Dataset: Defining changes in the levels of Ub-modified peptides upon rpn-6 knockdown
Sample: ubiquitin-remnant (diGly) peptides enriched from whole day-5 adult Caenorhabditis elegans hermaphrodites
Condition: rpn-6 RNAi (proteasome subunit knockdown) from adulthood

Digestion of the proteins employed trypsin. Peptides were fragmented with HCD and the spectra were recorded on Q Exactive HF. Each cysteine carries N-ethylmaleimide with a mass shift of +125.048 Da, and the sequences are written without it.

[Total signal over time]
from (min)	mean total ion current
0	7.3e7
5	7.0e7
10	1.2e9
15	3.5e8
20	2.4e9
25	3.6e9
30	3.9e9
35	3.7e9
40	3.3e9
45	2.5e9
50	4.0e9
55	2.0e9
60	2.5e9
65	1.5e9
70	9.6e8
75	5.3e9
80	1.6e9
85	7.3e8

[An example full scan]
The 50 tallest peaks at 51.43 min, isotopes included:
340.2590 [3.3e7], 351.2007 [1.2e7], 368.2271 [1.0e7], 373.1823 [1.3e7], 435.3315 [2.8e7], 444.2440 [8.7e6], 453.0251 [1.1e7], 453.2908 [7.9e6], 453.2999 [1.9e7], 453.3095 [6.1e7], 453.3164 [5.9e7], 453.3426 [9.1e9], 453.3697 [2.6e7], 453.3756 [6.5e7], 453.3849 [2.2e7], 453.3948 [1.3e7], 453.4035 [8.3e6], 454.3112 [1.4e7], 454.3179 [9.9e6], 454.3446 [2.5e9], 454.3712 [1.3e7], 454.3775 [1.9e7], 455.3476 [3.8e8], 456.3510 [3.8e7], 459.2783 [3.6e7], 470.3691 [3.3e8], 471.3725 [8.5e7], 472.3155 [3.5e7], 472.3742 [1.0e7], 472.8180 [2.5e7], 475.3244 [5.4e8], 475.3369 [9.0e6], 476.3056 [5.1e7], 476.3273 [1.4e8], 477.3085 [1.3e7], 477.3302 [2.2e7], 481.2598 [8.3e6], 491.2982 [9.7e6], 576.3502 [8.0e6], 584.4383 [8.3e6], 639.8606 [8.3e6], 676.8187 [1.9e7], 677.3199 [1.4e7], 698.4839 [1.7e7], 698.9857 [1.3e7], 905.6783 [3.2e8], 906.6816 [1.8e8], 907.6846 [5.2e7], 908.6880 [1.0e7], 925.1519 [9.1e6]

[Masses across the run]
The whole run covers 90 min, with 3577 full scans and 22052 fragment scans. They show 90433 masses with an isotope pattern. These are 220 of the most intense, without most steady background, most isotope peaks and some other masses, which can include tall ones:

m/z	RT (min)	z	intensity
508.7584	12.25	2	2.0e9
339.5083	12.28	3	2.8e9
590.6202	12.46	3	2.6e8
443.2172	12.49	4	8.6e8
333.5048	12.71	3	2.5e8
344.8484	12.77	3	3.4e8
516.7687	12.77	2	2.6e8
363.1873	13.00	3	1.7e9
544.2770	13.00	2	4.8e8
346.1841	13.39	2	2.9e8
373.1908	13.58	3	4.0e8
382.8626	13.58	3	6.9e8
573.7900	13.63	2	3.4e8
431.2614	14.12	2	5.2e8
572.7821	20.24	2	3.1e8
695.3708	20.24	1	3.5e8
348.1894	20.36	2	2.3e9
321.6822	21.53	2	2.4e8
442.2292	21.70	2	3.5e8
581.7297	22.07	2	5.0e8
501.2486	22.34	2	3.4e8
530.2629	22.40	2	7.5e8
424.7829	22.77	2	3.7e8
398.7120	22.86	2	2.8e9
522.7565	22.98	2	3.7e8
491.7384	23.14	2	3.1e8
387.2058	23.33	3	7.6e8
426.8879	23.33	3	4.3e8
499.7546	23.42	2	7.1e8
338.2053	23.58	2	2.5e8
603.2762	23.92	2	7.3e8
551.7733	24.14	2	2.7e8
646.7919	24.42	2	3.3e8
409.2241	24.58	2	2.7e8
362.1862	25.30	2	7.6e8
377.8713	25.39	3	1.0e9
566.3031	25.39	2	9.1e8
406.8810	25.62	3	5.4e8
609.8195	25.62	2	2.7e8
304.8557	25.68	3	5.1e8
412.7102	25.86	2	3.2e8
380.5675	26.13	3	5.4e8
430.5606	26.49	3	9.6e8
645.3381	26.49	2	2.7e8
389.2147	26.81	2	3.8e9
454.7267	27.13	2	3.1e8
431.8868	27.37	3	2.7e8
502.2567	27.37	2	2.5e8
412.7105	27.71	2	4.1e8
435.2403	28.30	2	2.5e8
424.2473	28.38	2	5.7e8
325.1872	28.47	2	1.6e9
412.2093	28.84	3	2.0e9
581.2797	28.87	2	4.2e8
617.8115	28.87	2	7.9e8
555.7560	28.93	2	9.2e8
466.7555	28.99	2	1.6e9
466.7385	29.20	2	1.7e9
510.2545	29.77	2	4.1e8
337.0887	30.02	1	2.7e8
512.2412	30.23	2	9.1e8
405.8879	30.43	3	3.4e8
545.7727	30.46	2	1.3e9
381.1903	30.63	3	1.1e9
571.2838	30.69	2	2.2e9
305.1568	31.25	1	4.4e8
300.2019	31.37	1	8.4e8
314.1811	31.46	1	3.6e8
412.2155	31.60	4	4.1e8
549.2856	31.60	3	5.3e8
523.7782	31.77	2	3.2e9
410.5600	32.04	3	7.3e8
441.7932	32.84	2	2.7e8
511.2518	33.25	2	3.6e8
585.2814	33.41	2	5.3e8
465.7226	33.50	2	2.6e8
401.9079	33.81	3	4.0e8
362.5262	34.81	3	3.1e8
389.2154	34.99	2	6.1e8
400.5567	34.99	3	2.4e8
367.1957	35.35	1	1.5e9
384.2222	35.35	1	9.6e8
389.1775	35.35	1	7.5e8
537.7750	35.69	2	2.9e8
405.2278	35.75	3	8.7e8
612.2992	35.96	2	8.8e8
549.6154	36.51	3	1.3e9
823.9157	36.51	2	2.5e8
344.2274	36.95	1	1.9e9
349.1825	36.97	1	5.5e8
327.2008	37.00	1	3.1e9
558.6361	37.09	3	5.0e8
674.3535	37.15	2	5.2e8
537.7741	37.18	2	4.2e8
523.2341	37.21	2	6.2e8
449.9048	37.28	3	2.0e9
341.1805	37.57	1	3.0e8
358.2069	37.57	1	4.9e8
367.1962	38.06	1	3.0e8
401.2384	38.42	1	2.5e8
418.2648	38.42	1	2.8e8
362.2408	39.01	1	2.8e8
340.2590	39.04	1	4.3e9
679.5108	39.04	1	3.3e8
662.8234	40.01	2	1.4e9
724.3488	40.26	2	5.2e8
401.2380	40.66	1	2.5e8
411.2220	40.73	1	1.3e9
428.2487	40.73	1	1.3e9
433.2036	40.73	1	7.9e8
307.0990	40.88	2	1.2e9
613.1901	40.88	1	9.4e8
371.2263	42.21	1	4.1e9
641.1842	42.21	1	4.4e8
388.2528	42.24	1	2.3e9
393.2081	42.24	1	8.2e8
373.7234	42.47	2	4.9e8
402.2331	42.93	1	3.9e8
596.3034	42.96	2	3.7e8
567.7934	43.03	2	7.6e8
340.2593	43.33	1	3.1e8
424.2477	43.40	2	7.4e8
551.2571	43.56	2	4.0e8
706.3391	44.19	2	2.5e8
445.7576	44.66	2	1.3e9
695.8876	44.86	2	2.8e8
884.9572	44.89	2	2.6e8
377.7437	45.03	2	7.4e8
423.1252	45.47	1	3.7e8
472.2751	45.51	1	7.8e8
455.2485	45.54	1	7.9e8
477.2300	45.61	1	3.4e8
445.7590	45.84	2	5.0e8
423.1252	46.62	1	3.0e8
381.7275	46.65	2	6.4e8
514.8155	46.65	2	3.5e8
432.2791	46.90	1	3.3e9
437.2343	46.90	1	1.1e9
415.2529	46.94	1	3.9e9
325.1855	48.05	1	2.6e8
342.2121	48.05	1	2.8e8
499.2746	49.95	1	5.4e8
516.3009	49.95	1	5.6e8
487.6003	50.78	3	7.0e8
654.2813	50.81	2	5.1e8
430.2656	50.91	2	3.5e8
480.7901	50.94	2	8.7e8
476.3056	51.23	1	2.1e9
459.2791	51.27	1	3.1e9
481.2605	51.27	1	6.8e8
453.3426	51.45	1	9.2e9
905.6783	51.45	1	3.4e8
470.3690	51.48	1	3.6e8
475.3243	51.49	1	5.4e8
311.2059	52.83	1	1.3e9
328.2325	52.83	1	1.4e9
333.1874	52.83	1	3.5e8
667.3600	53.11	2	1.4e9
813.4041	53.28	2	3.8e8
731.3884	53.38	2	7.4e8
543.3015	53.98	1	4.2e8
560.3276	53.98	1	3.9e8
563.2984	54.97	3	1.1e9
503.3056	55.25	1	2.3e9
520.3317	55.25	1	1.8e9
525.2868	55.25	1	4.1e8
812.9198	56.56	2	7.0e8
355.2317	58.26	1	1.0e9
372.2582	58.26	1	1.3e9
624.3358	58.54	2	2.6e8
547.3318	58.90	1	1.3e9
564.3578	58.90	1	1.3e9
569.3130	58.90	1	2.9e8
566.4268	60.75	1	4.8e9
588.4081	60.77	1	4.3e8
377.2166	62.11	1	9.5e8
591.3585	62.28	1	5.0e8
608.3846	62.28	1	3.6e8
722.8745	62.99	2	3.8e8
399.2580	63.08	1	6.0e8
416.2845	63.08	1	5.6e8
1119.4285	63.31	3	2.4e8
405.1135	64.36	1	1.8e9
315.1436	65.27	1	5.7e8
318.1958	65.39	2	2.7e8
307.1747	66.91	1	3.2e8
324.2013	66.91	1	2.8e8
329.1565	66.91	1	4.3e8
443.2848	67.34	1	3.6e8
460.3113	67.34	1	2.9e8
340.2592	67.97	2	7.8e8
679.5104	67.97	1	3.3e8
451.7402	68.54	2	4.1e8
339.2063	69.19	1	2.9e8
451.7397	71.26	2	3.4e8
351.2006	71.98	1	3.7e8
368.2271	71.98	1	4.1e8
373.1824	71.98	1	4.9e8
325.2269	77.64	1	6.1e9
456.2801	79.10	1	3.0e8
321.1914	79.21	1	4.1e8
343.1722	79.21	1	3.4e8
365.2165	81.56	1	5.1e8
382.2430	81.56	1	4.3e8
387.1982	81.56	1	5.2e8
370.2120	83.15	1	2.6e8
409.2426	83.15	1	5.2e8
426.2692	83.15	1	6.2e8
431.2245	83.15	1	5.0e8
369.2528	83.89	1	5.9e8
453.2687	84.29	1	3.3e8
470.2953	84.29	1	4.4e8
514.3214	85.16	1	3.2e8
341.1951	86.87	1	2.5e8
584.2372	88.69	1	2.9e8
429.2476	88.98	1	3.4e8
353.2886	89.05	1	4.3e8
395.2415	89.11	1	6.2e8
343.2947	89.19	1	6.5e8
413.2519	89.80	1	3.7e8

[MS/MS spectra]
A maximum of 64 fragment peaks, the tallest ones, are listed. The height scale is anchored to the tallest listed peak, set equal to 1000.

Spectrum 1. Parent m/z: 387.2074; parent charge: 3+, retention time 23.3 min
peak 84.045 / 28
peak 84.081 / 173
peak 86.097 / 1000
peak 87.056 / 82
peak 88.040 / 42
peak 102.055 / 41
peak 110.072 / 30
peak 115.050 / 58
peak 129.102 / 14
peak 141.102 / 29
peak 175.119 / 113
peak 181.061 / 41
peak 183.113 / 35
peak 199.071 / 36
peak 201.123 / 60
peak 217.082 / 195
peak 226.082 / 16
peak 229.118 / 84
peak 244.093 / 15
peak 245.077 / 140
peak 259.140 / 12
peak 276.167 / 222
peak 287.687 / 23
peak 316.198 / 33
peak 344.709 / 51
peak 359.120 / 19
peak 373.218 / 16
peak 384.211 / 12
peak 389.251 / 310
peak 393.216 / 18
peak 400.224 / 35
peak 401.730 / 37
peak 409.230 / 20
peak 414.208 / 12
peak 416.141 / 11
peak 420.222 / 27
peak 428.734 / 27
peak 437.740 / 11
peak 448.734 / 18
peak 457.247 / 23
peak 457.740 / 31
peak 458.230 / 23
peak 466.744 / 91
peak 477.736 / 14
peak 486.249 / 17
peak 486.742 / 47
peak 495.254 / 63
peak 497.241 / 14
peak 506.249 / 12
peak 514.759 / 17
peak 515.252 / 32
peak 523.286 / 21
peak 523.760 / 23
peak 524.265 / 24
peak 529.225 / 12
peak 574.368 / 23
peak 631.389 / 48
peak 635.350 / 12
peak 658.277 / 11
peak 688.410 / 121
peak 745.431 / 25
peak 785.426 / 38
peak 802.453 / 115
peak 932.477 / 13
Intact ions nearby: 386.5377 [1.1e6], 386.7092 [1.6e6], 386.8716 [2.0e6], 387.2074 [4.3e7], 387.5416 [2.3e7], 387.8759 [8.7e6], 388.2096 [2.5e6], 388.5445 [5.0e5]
Best hit: IDENGK[GG]ITR, 99%
Source protein: Ubiquitin-like protein 1-ribosomal protein eS31 fusion protein (rps-27A, P37165)
Assignments: E-18 immonium 84.045; L/I immonium 86.097; N immonium 87.056; D immonium 88.040; E immonium 102.055; y1 175.119; a2 201.123; internal-DE-28 217.082; internal-EN-18 226.082; b2 229.118; internal-EN 244.093; internal-DE 245.077; y2-17 259.140; y2 276.167; y4^2 316.198; y5^2 344.709; internal-DEN 359.120; y3 389.251; y6-17^2 393.216; y6^2 401.730; internal-NGK[GG] 414.208; internal-DENG 416.141; y7-18^2 457.247; y7-17^2 457.740; y8-18^2 514.759; y8-17^2 515.252; y8^2 523.760; y8^2 iso1 524.265; b5 529.225; y4 631.389; y5 688.410; y6-17 785.426; y6 802.453

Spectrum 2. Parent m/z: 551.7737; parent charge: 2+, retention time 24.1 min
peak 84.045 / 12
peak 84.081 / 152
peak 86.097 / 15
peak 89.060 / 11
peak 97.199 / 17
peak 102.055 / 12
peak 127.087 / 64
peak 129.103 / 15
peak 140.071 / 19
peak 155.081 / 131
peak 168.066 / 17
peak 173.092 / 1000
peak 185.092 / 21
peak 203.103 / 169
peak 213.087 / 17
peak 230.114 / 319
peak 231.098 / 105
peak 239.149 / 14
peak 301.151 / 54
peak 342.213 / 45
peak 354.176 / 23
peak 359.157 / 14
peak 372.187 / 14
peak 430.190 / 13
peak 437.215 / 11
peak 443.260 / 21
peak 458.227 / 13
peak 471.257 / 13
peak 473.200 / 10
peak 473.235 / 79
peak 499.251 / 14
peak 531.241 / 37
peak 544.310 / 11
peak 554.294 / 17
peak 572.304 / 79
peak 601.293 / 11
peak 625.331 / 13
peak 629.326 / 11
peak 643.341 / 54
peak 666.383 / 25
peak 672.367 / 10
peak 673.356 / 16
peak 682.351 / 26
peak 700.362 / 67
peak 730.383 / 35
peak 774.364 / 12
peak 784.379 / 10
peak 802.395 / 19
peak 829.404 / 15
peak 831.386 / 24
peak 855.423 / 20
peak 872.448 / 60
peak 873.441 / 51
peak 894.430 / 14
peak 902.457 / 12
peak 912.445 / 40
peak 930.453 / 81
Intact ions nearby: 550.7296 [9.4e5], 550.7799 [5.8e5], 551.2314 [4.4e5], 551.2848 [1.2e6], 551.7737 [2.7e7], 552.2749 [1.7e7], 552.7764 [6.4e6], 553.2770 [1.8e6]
Best hit: TEK[GG]VTEAGPG, 99%
Source protein: Plectin/eS10 N-terminal domain-containing protein (rps-10, O01869)
Assignments: E-18 immonium 84.045; E immonium 102.055; y2-18 155.081; y2 173.092; a2 203.103; b2-18 213.087; y3 230.114; b2 231.098; y4 301.151; internal-K[GG]V 342.213; internal-EK[GG]-18 354.176; internal-TEAG 359.157; internal-EK[GG] 372.187; y5 430.190; b7^2 437.215; internal-K[GG]VT 443.260; internal-EK[GG]V 471.257; b3 473.235; y6 531.241; a4 544.310; b4-18 554.294; b4 572.304; b5 673.356; b6-18 784.379; b6 802.395; b7-18 855.423; y8 872.448; a8 902.457; b8-18 912.445; b8 930.453

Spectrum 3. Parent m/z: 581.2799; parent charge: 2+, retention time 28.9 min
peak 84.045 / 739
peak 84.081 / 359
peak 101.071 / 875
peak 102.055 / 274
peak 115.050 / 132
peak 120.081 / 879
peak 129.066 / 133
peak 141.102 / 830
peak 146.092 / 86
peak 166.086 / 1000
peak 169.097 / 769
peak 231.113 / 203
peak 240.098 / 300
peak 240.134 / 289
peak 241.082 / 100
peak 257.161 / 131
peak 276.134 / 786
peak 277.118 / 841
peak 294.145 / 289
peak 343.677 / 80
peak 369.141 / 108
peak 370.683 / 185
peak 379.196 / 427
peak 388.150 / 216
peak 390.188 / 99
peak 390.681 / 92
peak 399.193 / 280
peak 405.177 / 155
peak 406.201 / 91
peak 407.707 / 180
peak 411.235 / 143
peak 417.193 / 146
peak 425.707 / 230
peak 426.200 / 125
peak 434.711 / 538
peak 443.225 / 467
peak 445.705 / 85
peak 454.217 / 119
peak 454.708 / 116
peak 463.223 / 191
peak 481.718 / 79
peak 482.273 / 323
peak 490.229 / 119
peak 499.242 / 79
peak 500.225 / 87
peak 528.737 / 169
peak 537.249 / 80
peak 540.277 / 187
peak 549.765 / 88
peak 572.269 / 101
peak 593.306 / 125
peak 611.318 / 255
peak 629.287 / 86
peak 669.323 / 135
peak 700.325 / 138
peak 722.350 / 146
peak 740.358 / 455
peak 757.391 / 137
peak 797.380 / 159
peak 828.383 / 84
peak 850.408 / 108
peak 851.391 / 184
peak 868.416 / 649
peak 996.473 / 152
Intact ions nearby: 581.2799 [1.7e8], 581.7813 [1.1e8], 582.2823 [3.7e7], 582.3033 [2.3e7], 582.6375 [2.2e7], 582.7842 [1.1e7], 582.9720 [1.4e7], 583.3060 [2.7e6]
Best hit: APAK[GG]EEQQF, 98%
Source protein: Lysosome-Related Organelle protein (lro-1, Q23179)
Assignments: E-18 immonium 84.045; Q immonium 101.071; E immonium 102.055; F immonium 120.081; a2 141.102; y1 166.086; b2 169.097; b3 240.134; y2-18 276.134; y2-17 277.118; y2 294.145; b6^2 370.683; y3-17 405.177; internal-PAK[GG] 411.235; b7-18^2 425.707; b7-17^2 426.200; b7^2 434.711; internal-AK[GG]E 443.225; b4 482.273; b8-17^2 490.229; y8-17^2 537.249; internal-PAK[GG]E 540.277; parent-18^2 572.269; b5-18 593.306; b5 611.318; internal-K[GG]EEQ 629.287; internal-PAK[GG]EE 669.323; b6-18 722.350; b6 740.358; internal-PAK[GG]EEQ 797.380; b7-18 850.408; b7-17 851.391; b7 868.416; b8 996.473

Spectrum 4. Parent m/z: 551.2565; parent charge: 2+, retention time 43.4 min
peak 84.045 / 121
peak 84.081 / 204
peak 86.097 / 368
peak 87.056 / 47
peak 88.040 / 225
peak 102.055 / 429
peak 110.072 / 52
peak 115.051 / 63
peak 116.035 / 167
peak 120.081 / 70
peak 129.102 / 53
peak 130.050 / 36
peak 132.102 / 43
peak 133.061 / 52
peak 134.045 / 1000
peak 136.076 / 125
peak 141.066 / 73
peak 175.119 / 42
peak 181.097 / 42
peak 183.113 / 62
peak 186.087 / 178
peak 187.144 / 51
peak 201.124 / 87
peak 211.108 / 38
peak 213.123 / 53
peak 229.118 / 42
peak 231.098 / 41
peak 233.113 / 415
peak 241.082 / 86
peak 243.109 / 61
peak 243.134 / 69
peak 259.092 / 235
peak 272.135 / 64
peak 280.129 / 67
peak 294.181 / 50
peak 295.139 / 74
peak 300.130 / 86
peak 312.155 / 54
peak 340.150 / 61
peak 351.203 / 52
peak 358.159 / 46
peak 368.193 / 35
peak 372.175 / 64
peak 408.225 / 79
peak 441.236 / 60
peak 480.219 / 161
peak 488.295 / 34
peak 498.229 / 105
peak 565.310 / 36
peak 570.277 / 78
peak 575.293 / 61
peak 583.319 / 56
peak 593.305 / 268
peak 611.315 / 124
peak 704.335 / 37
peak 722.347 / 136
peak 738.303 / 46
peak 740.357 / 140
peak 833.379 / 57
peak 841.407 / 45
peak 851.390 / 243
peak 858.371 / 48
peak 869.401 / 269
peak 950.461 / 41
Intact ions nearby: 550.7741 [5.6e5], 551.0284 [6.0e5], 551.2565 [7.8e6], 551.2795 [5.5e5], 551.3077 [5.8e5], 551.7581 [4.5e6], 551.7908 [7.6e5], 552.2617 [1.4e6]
Best hit: GGAGGPTIEEVD, 99%
Source protein: Heat shock protein hsp-1 (hsp-1, P09446)
Assignments: E-18 immonium 84.045; L/I immonium 86.097; a2 87.056; D immonium 88.040; E immonium 102.055; b2 115.051; y1-18 116.035; y1 134.045; b3 186.087; internal-EV-28 201.124; internal-EV-18 211.108; internal-EV 229.118; internal-EE-28 231.098; y2 233.113; internal-EE-18 241.082; b4 243.109; internal-IE 243.134; internal-EE 259.092; a5 272.135; b5 300.130; internal-EEV-18 340.150; internal-EEV 358.159; internal-IEE 372.175; internal-PTIE 441.236; b7-18 480.219; b7 498.229; internal-PTIEE 570.277; a8 583.319; b8-18 593.305; b8 611.315; b9-18 722.347; b9 740.357; a10 841.407; b10-18 851.390; b10 869.401; b11-18 950.461

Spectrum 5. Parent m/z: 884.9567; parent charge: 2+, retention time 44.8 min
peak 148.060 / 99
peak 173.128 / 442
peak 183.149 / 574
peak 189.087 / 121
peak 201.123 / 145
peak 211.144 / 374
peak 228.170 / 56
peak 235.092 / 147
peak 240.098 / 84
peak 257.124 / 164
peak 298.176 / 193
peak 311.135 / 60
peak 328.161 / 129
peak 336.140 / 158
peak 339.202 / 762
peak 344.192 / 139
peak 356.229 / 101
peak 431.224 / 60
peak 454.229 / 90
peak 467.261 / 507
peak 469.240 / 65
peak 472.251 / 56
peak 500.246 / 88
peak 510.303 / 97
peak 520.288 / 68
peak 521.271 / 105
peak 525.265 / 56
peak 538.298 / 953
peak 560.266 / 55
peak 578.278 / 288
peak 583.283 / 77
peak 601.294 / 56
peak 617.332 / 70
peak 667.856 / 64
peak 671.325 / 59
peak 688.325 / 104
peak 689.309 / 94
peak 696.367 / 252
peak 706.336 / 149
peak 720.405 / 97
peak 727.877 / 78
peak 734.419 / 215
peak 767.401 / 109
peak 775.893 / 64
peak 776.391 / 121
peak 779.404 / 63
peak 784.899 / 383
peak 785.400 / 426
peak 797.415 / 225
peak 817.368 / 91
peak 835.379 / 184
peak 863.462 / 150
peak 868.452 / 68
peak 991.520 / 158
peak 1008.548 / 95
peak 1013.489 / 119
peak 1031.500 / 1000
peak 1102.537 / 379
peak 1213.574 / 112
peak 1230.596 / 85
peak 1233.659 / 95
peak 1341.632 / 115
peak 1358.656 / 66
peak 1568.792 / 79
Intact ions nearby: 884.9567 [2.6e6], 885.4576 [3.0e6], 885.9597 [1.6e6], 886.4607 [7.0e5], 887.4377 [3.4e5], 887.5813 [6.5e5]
Best hit: SIPIQQAPVEQK[GG]TSE, 99%
Source protein: Heat shock protein Hsp-16.1/Hsp-16.11 (hsp-16.1, P34696)
Assignments: y1 148.060; a2 173.128; internal-IP-28 183.149; internal-TS 189.087; b2 201.123; internal-IP 211.144; y2 235.092; internal-QQ 257.124; b3 298.176; internal-QQA 328.161; y3 336.140; internal-PIQ 339.202; internal-K[GG]T 344.192; internal-K[GG]TS 431.224; internal-PVEQ 454.229; internal-PIQQ 467.261; internal-QK[GG]T 472.251; internal-EQK[GG] 500.246; internal-PIQQA 538.298; y4-18 560.266; y4 578.278; internal-EQK[GG]T 601.294; y5-18 688.325; y5-17 689.309; internal-PVEQK[GG] 696.367; y5 706.336; b7-18 720.405; y13-18^2 775.893; y13-17^2 776.391; y13^2 784.899; y13^2 iso1 785.400; internal-PVEQK[GG]T 797.415; y6-18 817.368; y6 835.379; y8-18 1013.489; y8 1031.500; y9 1102.537; y10-17 1213.574; y10 1230.596; y11-17 1341.632; y11 1358.656; y13 1568.792

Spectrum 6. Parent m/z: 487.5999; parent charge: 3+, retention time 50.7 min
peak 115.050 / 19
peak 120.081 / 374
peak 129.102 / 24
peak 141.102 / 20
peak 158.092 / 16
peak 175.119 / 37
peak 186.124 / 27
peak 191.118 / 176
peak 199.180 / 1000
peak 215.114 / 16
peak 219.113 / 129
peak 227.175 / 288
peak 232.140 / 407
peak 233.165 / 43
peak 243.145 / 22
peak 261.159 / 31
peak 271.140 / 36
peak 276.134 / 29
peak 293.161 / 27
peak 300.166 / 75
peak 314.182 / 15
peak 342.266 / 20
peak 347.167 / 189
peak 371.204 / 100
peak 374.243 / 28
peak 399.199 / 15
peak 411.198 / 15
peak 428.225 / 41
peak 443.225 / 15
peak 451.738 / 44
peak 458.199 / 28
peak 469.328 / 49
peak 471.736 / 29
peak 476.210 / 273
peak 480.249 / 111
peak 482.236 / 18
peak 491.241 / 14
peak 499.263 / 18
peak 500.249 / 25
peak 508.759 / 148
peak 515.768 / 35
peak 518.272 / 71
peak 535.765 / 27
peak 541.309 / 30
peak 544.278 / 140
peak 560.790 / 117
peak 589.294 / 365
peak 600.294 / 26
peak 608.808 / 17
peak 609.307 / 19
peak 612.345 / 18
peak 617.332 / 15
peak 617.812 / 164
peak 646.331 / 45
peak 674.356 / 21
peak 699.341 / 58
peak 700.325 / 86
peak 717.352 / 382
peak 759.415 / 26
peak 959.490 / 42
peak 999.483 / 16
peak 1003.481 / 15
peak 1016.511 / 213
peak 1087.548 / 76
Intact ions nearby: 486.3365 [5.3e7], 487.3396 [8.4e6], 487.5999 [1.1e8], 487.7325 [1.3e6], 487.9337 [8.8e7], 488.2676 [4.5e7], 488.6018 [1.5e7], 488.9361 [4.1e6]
Best hit: LIFAGK[GG]QLEDGR, 99%
Source protein: Polyubiquitin-A (ubq-1, P0CG71) (or a close relative)
Assignments: F immonium 120.081; y1-17 158.092; y1 175.119; internal-FA-28 191.118; a2 199.180; y2-17 215.114; internal-FA 219.113; b2 227.175; y2 232.140; internal-IF-28 233.165; internal-IF 261.159; internal-FAG 276.134; internal-GK[GG] 300.166; y3 347.167; internal-K[GG]Q 371.204; b3 374.243; internal-GK[GG]Q 428.225; y4-18 458.199; y7-17^2 471.736; y4 476.210; y7^2 480.249; internal-AGK[GG]Q 499.263; y8-17^2 500.249; y8^2 508.759; internal-FAGK[GG] 518.272; y9-17^2 535.765; internal-GK[GG]QL 541.309; y9^2 544.278; y5 589.294; y10-18^2 608.808; y10-18^2 iso1 609.307; y10^2 617.812; y11^2 674.356; y6-18 699.341; y6-17 700.325; y6 717.352; y7 959.490; y8-17 999.483; y8 1016.511; y9 1087.548

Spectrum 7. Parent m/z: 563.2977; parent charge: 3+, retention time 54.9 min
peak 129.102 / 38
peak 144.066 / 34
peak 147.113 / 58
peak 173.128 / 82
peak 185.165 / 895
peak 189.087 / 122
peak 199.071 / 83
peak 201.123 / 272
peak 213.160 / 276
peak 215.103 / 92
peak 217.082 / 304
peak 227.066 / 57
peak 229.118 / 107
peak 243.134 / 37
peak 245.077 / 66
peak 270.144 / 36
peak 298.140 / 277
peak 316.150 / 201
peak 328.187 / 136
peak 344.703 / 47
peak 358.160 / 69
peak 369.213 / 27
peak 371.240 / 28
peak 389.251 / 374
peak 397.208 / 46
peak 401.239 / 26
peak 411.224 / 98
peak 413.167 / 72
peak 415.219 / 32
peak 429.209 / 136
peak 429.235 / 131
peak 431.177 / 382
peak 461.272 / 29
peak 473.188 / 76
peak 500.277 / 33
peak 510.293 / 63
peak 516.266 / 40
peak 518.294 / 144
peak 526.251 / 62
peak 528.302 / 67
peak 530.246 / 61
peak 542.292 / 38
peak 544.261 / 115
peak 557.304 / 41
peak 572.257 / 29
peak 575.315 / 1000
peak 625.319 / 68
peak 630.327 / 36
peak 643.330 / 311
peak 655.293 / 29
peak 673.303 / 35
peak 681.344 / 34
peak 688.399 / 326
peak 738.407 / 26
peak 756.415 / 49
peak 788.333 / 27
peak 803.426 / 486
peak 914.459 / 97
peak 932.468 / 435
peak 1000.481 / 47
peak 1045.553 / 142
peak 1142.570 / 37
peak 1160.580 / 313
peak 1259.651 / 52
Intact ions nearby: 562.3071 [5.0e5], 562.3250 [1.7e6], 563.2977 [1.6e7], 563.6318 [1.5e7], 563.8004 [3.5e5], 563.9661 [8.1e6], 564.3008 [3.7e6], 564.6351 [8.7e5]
Best hit: IVDTVDIEDIGEK[GG]K, 99%
Source protein: Kinesin like protein (klp-17, Q9NL51)
Assignments: y1-18 129.102; y1 147.113; internal-TV-28 173.128; a2 185.165; internal-DT-28 189.087; internal-DT-18 199.071; internal-TV 201.123; b2 213.160; internal-VD 215.103; internal-DT 217.082; internal-ED-18 227.066; internal-DI 229.118; internal-IE 243.134; internal-ED 245.077; internal-VDT-18 298.140; internal-VDT 316.150; b3 328.187; y5^2 344.703; internal-DIE 358.160; y2-18 371.240; y2 389.251; a4 401.239; b4-18 411.224; internal-VDTV 415.219; internal-GEK[GG] 429.209; b4 429.235; internal-DTVD 431.177; internal-DIED 473.188; b5-18 510.293; y3 518.294; b5 528.302; internal-IGEK[GG] 542.292; y4-18 557.304; y4 575.315; b6-18 625.319; y10^2 630.327; b6 643.330; y5 688.399; b7-18 738.407; b7 756.415; y6 803.426; y7-18 914.459; y7 932.468; b9 1000.481; y8 1045.553; y9-18 1142.570; y9 1160.580; y10 1259.651

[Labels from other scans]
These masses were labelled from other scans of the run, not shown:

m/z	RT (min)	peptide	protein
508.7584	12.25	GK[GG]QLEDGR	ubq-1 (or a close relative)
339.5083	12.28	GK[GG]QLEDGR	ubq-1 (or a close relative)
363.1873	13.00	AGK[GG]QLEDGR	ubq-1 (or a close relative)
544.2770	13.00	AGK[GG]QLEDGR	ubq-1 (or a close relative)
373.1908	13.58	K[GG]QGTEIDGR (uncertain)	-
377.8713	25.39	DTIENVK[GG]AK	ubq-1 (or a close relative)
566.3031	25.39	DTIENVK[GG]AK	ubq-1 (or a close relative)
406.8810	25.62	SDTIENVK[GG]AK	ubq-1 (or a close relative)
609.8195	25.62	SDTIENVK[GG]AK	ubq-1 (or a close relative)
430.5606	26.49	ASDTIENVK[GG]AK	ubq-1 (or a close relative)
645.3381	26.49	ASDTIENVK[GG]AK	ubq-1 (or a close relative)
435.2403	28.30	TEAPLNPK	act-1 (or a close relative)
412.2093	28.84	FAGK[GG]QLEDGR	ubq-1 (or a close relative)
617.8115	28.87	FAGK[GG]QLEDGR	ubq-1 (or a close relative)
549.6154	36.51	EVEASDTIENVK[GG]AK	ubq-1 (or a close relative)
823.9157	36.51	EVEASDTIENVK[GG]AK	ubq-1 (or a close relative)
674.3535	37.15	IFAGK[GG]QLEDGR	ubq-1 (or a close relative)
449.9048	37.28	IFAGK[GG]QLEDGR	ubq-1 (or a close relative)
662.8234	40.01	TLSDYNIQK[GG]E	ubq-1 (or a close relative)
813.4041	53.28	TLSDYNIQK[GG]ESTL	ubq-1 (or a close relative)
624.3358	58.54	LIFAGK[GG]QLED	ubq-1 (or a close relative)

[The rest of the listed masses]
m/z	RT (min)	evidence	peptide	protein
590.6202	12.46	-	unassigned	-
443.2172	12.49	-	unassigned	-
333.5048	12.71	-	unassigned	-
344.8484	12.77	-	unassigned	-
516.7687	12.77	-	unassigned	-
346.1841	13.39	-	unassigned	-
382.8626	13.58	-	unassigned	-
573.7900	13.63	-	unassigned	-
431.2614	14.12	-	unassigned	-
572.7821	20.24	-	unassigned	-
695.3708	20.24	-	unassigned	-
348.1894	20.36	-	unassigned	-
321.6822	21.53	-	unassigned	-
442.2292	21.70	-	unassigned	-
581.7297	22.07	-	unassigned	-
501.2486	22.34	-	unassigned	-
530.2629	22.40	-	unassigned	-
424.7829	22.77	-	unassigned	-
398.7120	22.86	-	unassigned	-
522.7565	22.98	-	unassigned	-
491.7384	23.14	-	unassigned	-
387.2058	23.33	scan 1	IDENGK[GG]ITR	rps-27A
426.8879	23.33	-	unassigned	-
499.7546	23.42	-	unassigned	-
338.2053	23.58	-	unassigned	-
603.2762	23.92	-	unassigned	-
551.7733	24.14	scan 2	TEK[GG]VTEAGPG	rps-10
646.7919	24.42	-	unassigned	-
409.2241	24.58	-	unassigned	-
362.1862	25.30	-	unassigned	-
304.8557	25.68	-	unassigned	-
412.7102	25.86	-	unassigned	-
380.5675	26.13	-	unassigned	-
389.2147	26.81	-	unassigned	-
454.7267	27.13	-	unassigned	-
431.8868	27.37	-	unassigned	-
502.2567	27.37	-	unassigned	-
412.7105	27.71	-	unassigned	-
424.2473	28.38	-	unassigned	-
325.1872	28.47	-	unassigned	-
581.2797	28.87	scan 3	APAK[GG]EEQQF	lro-1
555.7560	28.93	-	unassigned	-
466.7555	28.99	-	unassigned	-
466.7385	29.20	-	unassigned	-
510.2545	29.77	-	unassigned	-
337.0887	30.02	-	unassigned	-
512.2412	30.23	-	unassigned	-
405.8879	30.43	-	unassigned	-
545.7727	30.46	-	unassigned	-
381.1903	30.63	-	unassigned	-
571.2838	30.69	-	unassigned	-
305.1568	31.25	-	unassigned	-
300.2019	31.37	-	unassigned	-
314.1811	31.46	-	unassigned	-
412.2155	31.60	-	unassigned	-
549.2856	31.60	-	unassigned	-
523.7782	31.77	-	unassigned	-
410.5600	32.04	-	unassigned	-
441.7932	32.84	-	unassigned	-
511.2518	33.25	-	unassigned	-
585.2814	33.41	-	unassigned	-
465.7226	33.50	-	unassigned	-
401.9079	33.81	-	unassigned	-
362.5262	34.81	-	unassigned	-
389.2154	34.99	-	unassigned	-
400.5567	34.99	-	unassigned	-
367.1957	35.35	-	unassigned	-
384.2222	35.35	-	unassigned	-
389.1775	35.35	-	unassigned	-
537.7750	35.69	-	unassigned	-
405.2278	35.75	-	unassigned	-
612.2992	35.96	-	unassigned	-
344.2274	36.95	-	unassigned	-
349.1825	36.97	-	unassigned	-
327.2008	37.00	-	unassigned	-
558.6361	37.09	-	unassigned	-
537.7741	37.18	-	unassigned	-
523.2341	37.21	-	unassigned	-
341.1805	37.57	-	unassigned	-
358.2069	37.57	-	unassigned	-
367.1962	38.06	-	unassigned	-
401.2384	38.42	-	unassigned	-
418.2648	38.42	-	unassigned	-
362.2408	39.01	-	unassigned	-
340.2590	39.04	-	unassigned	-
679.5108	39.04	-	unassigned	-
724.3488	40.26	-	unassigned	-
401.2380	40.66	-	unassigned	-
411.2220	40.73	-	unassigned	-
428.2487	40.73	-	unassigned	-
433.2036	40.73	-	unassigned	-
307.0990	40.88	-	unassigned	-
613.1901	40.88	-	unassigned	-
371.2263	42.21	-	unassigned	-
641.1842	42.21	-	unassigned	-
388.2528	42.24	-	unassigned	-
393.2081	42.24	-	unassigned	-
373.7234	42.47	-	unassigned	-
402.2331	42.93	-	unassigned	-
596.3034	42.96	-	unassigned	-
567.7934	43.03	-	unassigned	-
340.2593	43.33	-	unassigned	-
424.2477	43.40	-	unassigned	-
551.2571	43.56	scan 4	GGAGGPTIEEVD	hsp-1
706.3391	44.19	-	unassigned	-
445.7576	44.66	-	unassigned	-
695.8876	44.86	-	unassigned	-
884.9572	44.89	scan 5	SIPIQQAPVEQK[GG]TSE	hsp-16.1
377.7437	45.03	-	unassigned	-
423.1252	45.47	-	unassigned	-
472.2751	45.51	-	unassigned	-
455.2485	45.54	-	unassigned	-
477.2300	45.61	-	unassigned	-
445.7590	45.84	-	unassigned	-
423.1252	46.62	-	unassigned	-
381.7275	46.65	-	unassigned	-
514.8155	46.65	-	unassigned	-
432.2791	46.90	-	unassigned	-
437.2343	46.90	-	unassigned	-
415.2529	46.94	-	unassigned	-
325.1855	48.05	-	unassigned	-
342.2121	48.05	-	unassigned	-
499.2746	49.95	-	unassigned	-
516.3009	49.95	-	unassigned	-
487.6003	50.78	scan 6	LIFAGK[GG]QLEDGR	ubq-1 (or a close relative)
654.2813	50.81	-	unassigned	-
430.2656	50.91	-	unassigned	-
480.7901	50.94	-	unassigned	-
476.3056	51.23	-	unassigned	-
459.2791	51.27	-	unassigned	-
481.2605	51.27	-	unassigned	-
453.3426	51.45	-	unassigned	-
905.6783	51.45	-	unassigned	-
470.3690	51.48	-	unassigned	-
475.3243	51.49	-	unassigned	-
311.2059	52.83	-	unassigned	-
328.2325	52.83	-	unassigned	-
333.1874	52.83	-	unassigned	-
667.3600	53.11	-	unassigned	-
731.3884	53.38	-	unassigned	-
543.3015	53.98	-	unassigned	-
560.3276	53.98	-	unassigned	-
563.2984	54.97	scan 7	IVDTVDIEDIGEK[GG]K	klp-17
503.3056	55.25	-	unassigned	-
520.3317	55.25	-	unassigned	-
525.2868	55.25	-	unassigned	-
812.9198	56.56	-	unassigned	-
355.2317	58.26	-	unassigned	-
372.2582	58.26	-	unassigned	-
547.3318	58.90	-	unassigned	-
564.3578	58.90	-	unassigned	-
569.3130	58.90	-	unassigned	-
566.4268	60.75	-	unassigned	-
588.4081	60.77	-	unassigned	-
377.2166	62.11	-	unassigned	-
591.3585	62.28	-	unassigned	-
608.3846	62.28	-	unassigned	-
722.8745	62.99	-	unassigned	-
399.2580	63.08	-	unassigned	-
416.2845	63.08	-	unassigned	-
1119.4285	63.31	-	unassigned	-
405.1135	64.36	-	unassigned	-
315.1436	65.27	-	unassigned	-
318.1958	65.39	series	probably an ethoxylated polymer, one of a series with steps of C2H4O	-
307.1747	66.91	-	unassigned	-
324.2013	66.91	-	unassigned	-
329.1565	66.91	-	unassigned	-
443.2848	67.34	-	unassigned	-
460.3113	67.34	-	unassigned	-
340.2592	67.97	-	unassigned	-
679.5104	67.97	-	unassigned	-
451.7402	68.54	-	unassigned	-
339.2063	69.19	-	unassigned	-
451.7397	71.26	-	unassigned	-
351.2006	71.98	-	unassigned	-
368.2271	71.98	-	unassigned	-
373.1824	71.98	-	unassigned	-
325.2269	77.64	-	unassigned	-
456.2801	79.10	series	probably an ethoxylated polymer, one of a series with steps of C2H4O	-
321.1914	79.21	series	probably an ethoxylated polymer, one of a series with steps of C2H4O	-
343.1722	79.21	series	probably an ethoxylated polymer, one of a series with steps of C2H4O	-
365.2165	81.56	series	probably an ethoxylated polymer, one of a series with steps of C2H4O	-
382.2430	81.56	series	probably an ethoxylated polymer, one of a series with steps of C2H4O	-
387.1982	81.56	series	probably an ethoxylated polymer, one of a series with steps of C2H4O	-
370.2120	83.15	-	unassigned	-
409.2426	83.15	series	probably an ethoxylated polymer, one of a series with steps of C2H4O	-
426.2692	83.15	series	probably an ethoxylated polymer, one of a series with steps of C2H4O	-
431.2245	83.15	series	probably an ethoxylated polymer, one of a series with steps of C2H4O	-
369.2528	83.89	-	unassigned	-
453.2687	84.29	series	probably an ethoxylated polymer, one of a series with steps of C2H4O	-
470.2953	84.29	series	probably an ethoxylated polymer, one of a series with steps of C2H4O	-
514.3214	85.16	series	probably an ethoxylated polymer, one of a series with steps of C2H4O	-
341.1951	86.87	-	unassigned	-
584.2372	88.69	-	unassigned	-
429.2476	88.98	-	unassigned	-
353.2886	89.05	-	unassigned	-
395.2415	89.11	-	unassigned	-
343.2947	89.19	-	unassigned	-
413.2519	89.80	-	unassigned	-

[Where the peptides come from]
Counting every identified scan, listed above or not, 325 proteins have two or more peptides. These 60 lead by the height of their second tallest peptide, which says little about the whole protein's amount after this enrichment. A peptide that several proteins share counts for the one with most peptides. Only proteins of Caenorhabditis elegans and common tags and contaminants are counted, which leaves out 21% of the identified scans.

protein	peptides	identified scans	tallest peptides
Polyubiquitin-A (ubq-1, P0CG71) (or a close relative)	41	145	2.8e9 2.0e9 2.0e9
Heat shock protein hsp-1 (hsp-1, P09446)	36	75	4.5e8 4.0e8 2.1e8
Plectin/eS10 N-terminal domain-containing protein (rps-10, O01869)	7	11	2.7e8 2.1e8 7.5e7
Actin-1 (act-1, P0DM41) (or a close relative)	34	65	2.5e8 1.3e8 7.0e7
Immunoglobulin G-binding protein A (spa, P38507, Staphylococcus aureus), a common contaminant	38	56	1.6e8 1.3e8 6.3e7
Kinesin like protein (klp-17, Q9NL51)	8	16	1.1e9 1.3e8 2.6e7
glutathione transferase (gst-24, Q93694)	4	6	2.0e8 1.0e8 1.3e7
Small ubiquitin-related modifier (smo-1, P55853)	9	16	9.9e7 9.2e7 3.4e7
Glutamate decarboxylase 1 (unc-25, G5EDB7)	2	2	2.4e8 5.8e7
Vitellogenin-5 (vit-5, P06125)	23	25	7.2e7 5.7e7 2.7e7
Vitellogenin-6 (vit-6, P18948)	43	53	1.3e8 5.3e7 3.7e7
Heat shock protein Hsp-16.1/Hsp-16.11 (hsp-16.1, P34696)	14	23	2.6e8 5.2e7 4.9e7
Caveolin-1 (cav-1, Q94051)	18	28	9.1e7 5.1e7 3.1e7
Large ribosomal subunit protein uL10 (rplp-0, Q93572)	6	9	5.7e7 5.0e7 4.4e7
Small ribosomal subunit protein eS7 (rps-7, Q23312)	8	10	1.6e8 4.8e7 4.7e7
Paramyosin (unc-15, P10567)	33	42	6.4e7 4.6e7 3.8e7
Myosin-4 (unc-54, P02566)	59	68	5.5e7 4.3e7 4.3e7
Probable ubiquitin-conjugating enzyme E2 7 (ubc-7, P34477)	7	11	3.8e7 3.8e7 1.4e7
32 kDa GBP (lec-2, Q20684)	17	22	4.9e7 3.5e7 1.2e7
Vitellogenin-2 (vit-2, P05690)	49	56	5.1e7 3.4e7 2.3e7
Tubulin alpha-2 chain (tba-2, P34690)	5	6	3.7e7 3.4e7 1.2e7
BRCA1-associated protein homolog 2 (brap-2, Q95QN6)	11	17	7.8e7 3.3e7 2.5e7
Myosin regulatory light chain 1 (mlc-1, P19625) (or a close relative)	8	18	3.3e7 3.0e7 1.6e7
Tropomyosin isoforms a/b/d/f (lev-11, Q22866)	19	26	3.5e7 2.9e7 2.7e7
TOM1-like protein 2 (tmyb-1, Q95QX5)	8	19	3.7e7 2.8e7 8.4e6
Intermediate filament protein ifb-1 (ifb-1, Q19289)	13	19	5.2e7 2.5e7 1.6e7
Small ribosomal subunit protein uS5 (rps-2, P51403)	6	8	4.3e7 2.3e7 1.9e7
Uncharacterized protein C51G7.4 (C51G7.4, Q9N5W1)	2	3	7.7e7 2.2e7
ATP synthase subunit alpha, mitochondrial (atp-1, Q9XXK1)	12	12	3.0e7 1.8e7 1.1e7
Peptide transporter family 1 (pept-1, Q21219)	4	5	1.7e7 1.7e7 5.0e6
Small ribosomal subunit protein uS10 (rps-20, Q8WQA8)	12	21	1.9e7 1.6e7 1.6e7
UV excision repair protein RAD23 (rad-23, Q23451)	11	14	1.5e8 1.6e7 1.4e7
Large ribosomal subunit protein uL22 (rpl-17, Q9BL19)	8	11	1.9e7 1.6e7 1.4e7
Large ribosomal subunit protein eL20 (rpl-18A, O44480)	4	5	5.7e7 1.5e7 2.2e6
SGTA homodimerisation domain-containing protein (sgt-1, Q21746)	2	6	6.5e7 1.4e7
Hepatocyte growth factor-regulated tyrosine kinase substrate (hgrs-1, Q17796)	4	5	2.2e7 1.4e7 4.5e6
Fungal lipase-type domain-containing protein (CELE_T21H3.1, H2KZV5)	2	3	3.3e7 1.4e7
Protein LSM14 homolog car-1 (car-1, Q9XW17)	16	19	1.6e7 1.3e7 1.2e7
Elongation factor 1-alpha (eef-1A.1, P53013)	14	19	1.4e7 1.3e7 1.1e7
Myosin-3 (myo-3, P12844)	12	16	3.4e7 1.3e7 1.2e7
Allophagy receptor allo-1 (allo-1, Q9U389)	10	13	1.7e7 1.3e7 8.7e6
Stress-induced protein 1 (sip-1, Q20363)	7	11	1.3e7 1.3e7 7.0e6
Myosin, essential light chain (mlc-3, P53014)	10	10	1.6e7 1.3e7 7.9e6
Aminopeptidase-like protein AC3.5 (AC3.5, Q17405)	4	10	8.4e7 1.3e7 1.2e7
E3 ubiquitin-protein ligase wwp-1 (wwp-1, Q9N2Z7)	8	9	5.0e7 1.3e7 1.0e7
Peptidyl-prolyl cis-trans isomerase 7 (cyn-7, P52015)	5	9	1.7e7 1.3e7 9.6e6
RING-type domain-containing protein (CELE_F43C11.7, Q9U5C1)	5	13	1.3e8 1.2e7 8.9e6
Moesin/ezrin/radixin homolog 1 (frm-1, G5EEG8)	6	7	1.8e7 1.2e7 2.8e6
Prothymosin alpha (CELE_T24B8.3, Q22719)	4	7	2.4e7 1.2e7 5.2e6
V-type proton ATPase subunit E (vha-8, Q95X44)	5	5	1.9e7 1.2e7 7.3e6
Histone H2A.V (htz-1, Q27511)	3	5	2.3e8 1.2e7 1.1e6
Peroxiredoxin prdx-2 (prdx-2, A0A0K3AUJ9)	10	12	2.5e7 1.1e7 6.0e6
Nascent polypeptide-associated complex subunit alpha (icd-2, Q86S66)	8	11	2.4e7 1.1e7 1.1e7
Probable voltage-dependent anion-selective channel (vdac-1, Q21752)	4	9	1.1e7 1.1e7 8.8e6
Uncharacterized protein F13E6.1 (F13E6.1, P55326)	5	7	1.9e7 1.1e7 1.0e7
EEA1 (eea-1, G5ED80)	5	7	2.6e7 1.1e7 2.4e6
Uterine Lumin Expressed/locailized (ule-3, Q18947)	5	6	1.7e7 1.1e7 9.4e6
Large ribosomal subunit protein uL5A (rpl-11.1, Q94300) (or a close relative)	3	4	1.3e7 1.1e7 9.6e6
Large ribosomal subunit protein P2 (rplp-2.1, O01504)	2	2	3.0e7 1.1e7
Proteasomal ubiquitin receptor ADRM1 homolog (rpn-13, Q09289)	8	12	1.0e7 1.0e7 7.8e6

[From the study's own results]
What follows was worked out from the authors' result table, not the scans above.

## Ubiquitination sites in whole adult Caenorhabditis elegans after RNAi knockdown of the proteasome subunit rpn-6

Hermaphrodite worms were fed bacteria expressing double-stranded RNA against rpn-6, or an empty-vector control, from the start of adulthood. FUdR kept them from producing progeny, and they were collected on day 5 of adulthood. rpn-6 encodes a non-ATPase subunit of the 19S regulatory lid of the 26S proteasome, so knocking it down impairs degradation of ubiquitin-tagged proteins. Tryptic peptides carrying the di-glycine remnant that ubiquitin leaves on lysine were enriched with an antibody and quantified without labels.

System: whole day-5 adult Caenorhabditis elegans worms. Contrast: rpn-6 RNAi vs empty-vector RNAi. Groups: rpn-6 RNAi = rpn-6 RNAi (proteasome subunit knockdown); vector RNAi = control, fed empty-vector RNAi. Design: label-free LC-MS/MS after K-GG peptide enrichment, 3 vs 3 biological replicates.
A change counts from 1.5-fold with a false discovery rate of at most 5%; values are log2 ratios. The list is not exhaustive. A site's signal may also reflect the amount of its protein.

Of 532 ubiquitination (diGly remnant on lysine) sites compared, 52 were higher and 62 lower in “rpn-6 RNAi” than in “vector RNAi”.

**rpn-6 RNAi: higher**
gene,residue,accession,description,log2 ratio
lea-1,K534,H2FLK8,Plant Late Embryo Abundant (LEA) related,+7.3
arrd-25,K62,Q17624,Arrestin C-terminal-like domain-containing protein,+3.2
rps-2,K62,P51403,Small ribosomal subunit protein uS5,+2.8
lep-2,K248,Q9N373,E3 ubiquitin-protein ligase makorin,+2.1
ddn-1,K392,Q95Q93,Protein containing ALS2cr12 (ALS2CR12) signature,+2.1
rps-2,K53,P51403,Small ribosomal subunit protein uS5,+2.0
rpn-11,K154,O76577,26S proteasome non-ATPase regulatory subunit 14,+2.0
CELE_F38A5.2,K148,Q95Q55,TraB domain-containing protein,+1.9
fln-2,K1790,A0A0K3ASN9,ZM domain-containing protein,+1.8
rpl-10L,K13,Q09533,Large ribosomal subunit protein uL16,+1.8
nasp-2,K552,O17687,Tetratricopeptide SHNi-TPR domain-containing protein,+1.8
CELE_F43C11.7,K280,Q9U5C1,RING-type domain-containing protein,+1.7
cmd-1,K78,O16305,Calmodulin,+1.7
sec-11,K117,Q9N3D0,Signal peptidase complex catalytic subunit SEC11,+1.7
CELE_Y59H11AR.4,K370,Q9N321,Amino acid transporter transmembrane domain-containing protein,+1.6
hsp-16.1,K142,P34696,Heat shock protein Hsp-16.1/Hsp-16.11,+1.6
sgt-1,K109,Q21746,SGTA homodimerisation domain-containing protein,+1.6
brap-2,K378,Q95QN6,BRCA1-associated protein homolog 2,+1.6
utp-20,K1077,Q19545,DRIM domain-containing protein,+1.6
rpl-27,K27,P91914,Large ribosomal subunit protein eL27,+1.5
rpl-11.1,K92,Q94300,Large ribosomal subunit protein uL5A,+1.4
hsp-1,K558,P09446,Heat shock protein hsp-1,+1.4
ifb-1,K122,Q19289,Intermediate filament protein ifb-1,+1.4
ifb-1,K228,Q19289,Intermediate filament protein ifb-1,+1.3
npl-4.1,K197,H2KYU6,Nuclear protein localization protein 4 homolog 1,+1.3
eef-2,K506,P29691,Elongation factor 2,+1.3
CELE_F53H1.4,K100,Q86MG4,PHD-type domain-containing protein,+1.2
ifb-1,K206,Q19289,Intermediate filament protein ifb-1,+1.1
chn-1,K33,G5ECY6,E3 ubiquitin-protein ligase CHIP,+1.1
rsp-1,K146,Q23121,"Probable splicing factor, arginine/serine-rich 1",+1.1
cey-4,K82,G5EDV3,CSD domain-containing protein,+1.0
pat-12,K88,Q95QA6,Protein pat-12,+1.0
arrd-11,K400,O17981,Arrestin C-terminal-like domain-containing protein,+1.0
rps-27A,K101,P37165,Ubiquitin-like protein 1-ribosomal protein eS31 fusion protein,+0.9
CELE_T24E12.1,K246,O44885,HMG box domain-containing protein,+0.9
unc-54,K1815,P02566,Myosin-4,+0.9
clh-1,K896,G5EDQ0,Chloride channel protein,+0.9
CELE_R05H5.3,K25,Q21763,protein-disulfide reductase,+0.9
hcp-2,K1028,Q22257,HoloCentric chromosome binding Protein,+0.9
rpl-11.1,K85,Q94300,Large ribosomal subunit protein uL5A,+0.8
skr-4,K8,Q9U1Y9,Skp1-related protein,+0.8
hsp-17,K91,Q7JP52,SHSP domain-containing protein,+0.8
act-5,K285,Q95ZL1,Actin-4,+0.8
lec-1,K221,P36573,32 kDa beta-galactoside-binding lectin,+0.8
vha-12,K14,Q19626,V-type proton ATPase subunit B 1,+0.7
C35C5.9,K8,Q93333,Group-specific protein,+0.7
CELE_F56C9.3,K189,Q20864,Cation efflux protein cytoplasmic domain-containing protein,+0.7
lec-1,K7,P36573,32 kDa beta-galactoside-binding lectin,+0.6
oac-20,K692,O45470,Nose resistant-to-fluoxetine protein N-terminal domain-containing protein,+0.6
B0454.6,K422,O17167,Cationic amino acid transporter C-terminal domain-containing protein,+0.6
spg-20,K107,O44735,Inheritance of peroxisomes protein 1,+0.6
allo-1,K281,Q9U389,Allophagy receptor allo-1,+0.6

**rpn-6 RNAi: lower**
gene,site,accession,protein,log2 ratio
rad-23,K52,Q23451,UV excision repair protein RAD23,-5.0
his-11,K117,P04255,Histone H2B 1,-3.9
ubc-13,K83,Q95XX0,Ubiquitin-conjugating enzyme E2 13,-3.7
ubq-1,K29,G8JY83,Polyubiquitin-A,-3.4
ifb-1,K303,Q19289,Intermediate filament protein ifb-1,-2.7
ubq-1,K6,G8JY83,Polyubiquitin-A,-2.6
lea-1,K1249,H2FLK8,Plant Late Embryo Abundant (LEA) related,-2.6
rps-20,K50,Q8WQA8,Small ribosomal subunit protein uS10,-2.5
vdac-1,K110,Q21752,Probable voltage-dependent anion-selective channel,-2.4
lgg-1,K40,Q09490,Protein lgg-1,-2.3
unc-54,K1879,P02566,Myosin-4,-2.3
CELE_T23B3.2,K5,P91491,Plasma membrane proteolipid 3,-2.3
CELE_K07A1.17,K179,Q09EE6,Uncharacterized protein,-2.2
col-119,K8,Q18799,Nematode cuticle collagen N-terminal domain-containing protein,-2.2
ubq-1,K48,G8JY83,Polyubiquitin-A,-2.2
unc-15,K706,P10567,Paramyosin,-2.1
snb-1,K44,O02495,Synaptobrevin-1,-2.0
sqst-1,K334,F1LIM5,ZZ-type domain-containing protein,-1.9
tmyb-1,K393,H2KYH5,TOM1-like protein 2,-1.9
cmd-1,K14,O16305,Calmodulin,-1.9
ubq-1,K11,G8JY83,Polyubiquitin-A,-1.8
F13E6.1,K70,P55326,Uncharacterized protein F13E6.1,-1.8
nasp-2,K133,O17687,Tetratricopeptide SHNi-TPR domain-containing protein,-1.7
icd-2,K124,V6CKR1,,-1.7
epn-1,K154,Q9BI72,ENTH domain-containing protein,-1.6
mlc-2,K136,P19626,Myosin regulatory light chain 2,-1.6
CELE_F17H10.2,K204,Q2XN01,Transmembrane protein,-1.6
lea-1,K1080,H2FLK8,Plant Late Embryo Abundant (LEA) related,-1.5
zen-4,K582,G5EC43,Kinesin-like protein,-1.5
hrg-4,K183,Q20106,Heme transporter hrg-4,-1.5
gst-24,K124,Q93694,glutathione transferase,-1.4
cav-1,K92,Q94051,Caveolin-1,-1.4
lea-1,K984,H2FLK8,Plant Late Embryo Abundant (LEA) related,-1.3
ifa-4,K128,P90900,Intermediate filament protein ifa-4,-1.2
rpn-13,K347,Q09289,Proteasomal ubiquitin receptor ADRM1 homolog,-1.2
CELE_F17H10.2,K205,Q2XN01,Transmembrane protein,-1.1
mct-6,K359,O17328,Major facilitator superfamily (MFS) profile domain-containing protein,-1.1
cav-1,K72,Q94051,Caveolin-1,-1.1
F13E6.1,K17,P55326,Uncharacterized protein F13E6.1,-1.1
myo-3,K1819,P12844,Myosin-3,-1.1
uba-1,K780,Q3S1J5,E1 ubiquitin-activating enzyme,-1.1
smo-1,K16,P55853,Small ubiquitin-related modifier,-1.0
C34D4.4,K107,Q18449,Uncharacterized Golgi apparatus membrane protein-like protein C34D4.4,-1.0
rpl-11.2,K6,Q19162,Large ribosomal subunit protein uL5B,-1.0
dec-7,K1294,P34501,Defecation cycle abnormal dec-7,-1.0
CELE_T24B8.3,K43,Q7JLZ9,Prothymosin alpha,-1.0
chdp-1,K227,P91027,Calponin homology domain-containing protein,-1.0
gpc-2,K3,G5ECT6,G protein gamma domain-containing protein,-0.9
rpl-15,K93,P91374,Large ribosomal subunit protein eL15,-0.9
CELE_W02D7.11,K5,Q8MQH0,Uncharacterized protein,-0.9
rps-10,K125,O01869,Plectin/eS10 N-terminal domain-containing protein,-0.9
prdx-2,K9,A0A0K3AUJ9,Peroxiredoxin prdx-2,-0.9
clik-1,K56,Q23050,Calponin-like protein OV9M,-0.8
sgt-1,K6,Q21746,SGTA homodimerisation domain-containing protein,-0.8
rplp-0,K101,Q93572,Large ribosomal subunit protein uL10,-0.8
his-72,K80,Q9U281,Histone H3.3 type 2,-0.8
CELE_Y55F3AM.9,K23,Q9N370,Ubiquitin carboxyl-terminal hydrolase,-0.8
vit-2,K1047,P05690,Vitellogenin-2,-0.7
aat-6,K504,Q22397,Amino acid transporter protein 6,-0.7
CELE_F56C9.3,K128,Q20864,Cation efflux protein cytoplasmic domain-containing protein,-0.6
unc-54,K1112,P02566,Myosin-4,-0.6
dec-7,K1307,P34501,Defecation cycle abnormal dec-7,-0.6

Several sites on stress chaperones and on the ubiquitin–proteasome machinery were higher after knockdown, including hsp-16.1, hsp-1, the E3 ligase CHIP (chn-1), rpn-11 and npl-4.1. Histone H2B K117 and the linkage lysines of ubiquitin itself (K6, K11, K29, K48) were lower, as were sites on the shuttle factor RAD23 and the E2 enzyme ubc-13. Each value reflects both the amount of the protein and how often the site is modified, which may explain why different sites on one protein, such as ifb-1, move in opposite directions.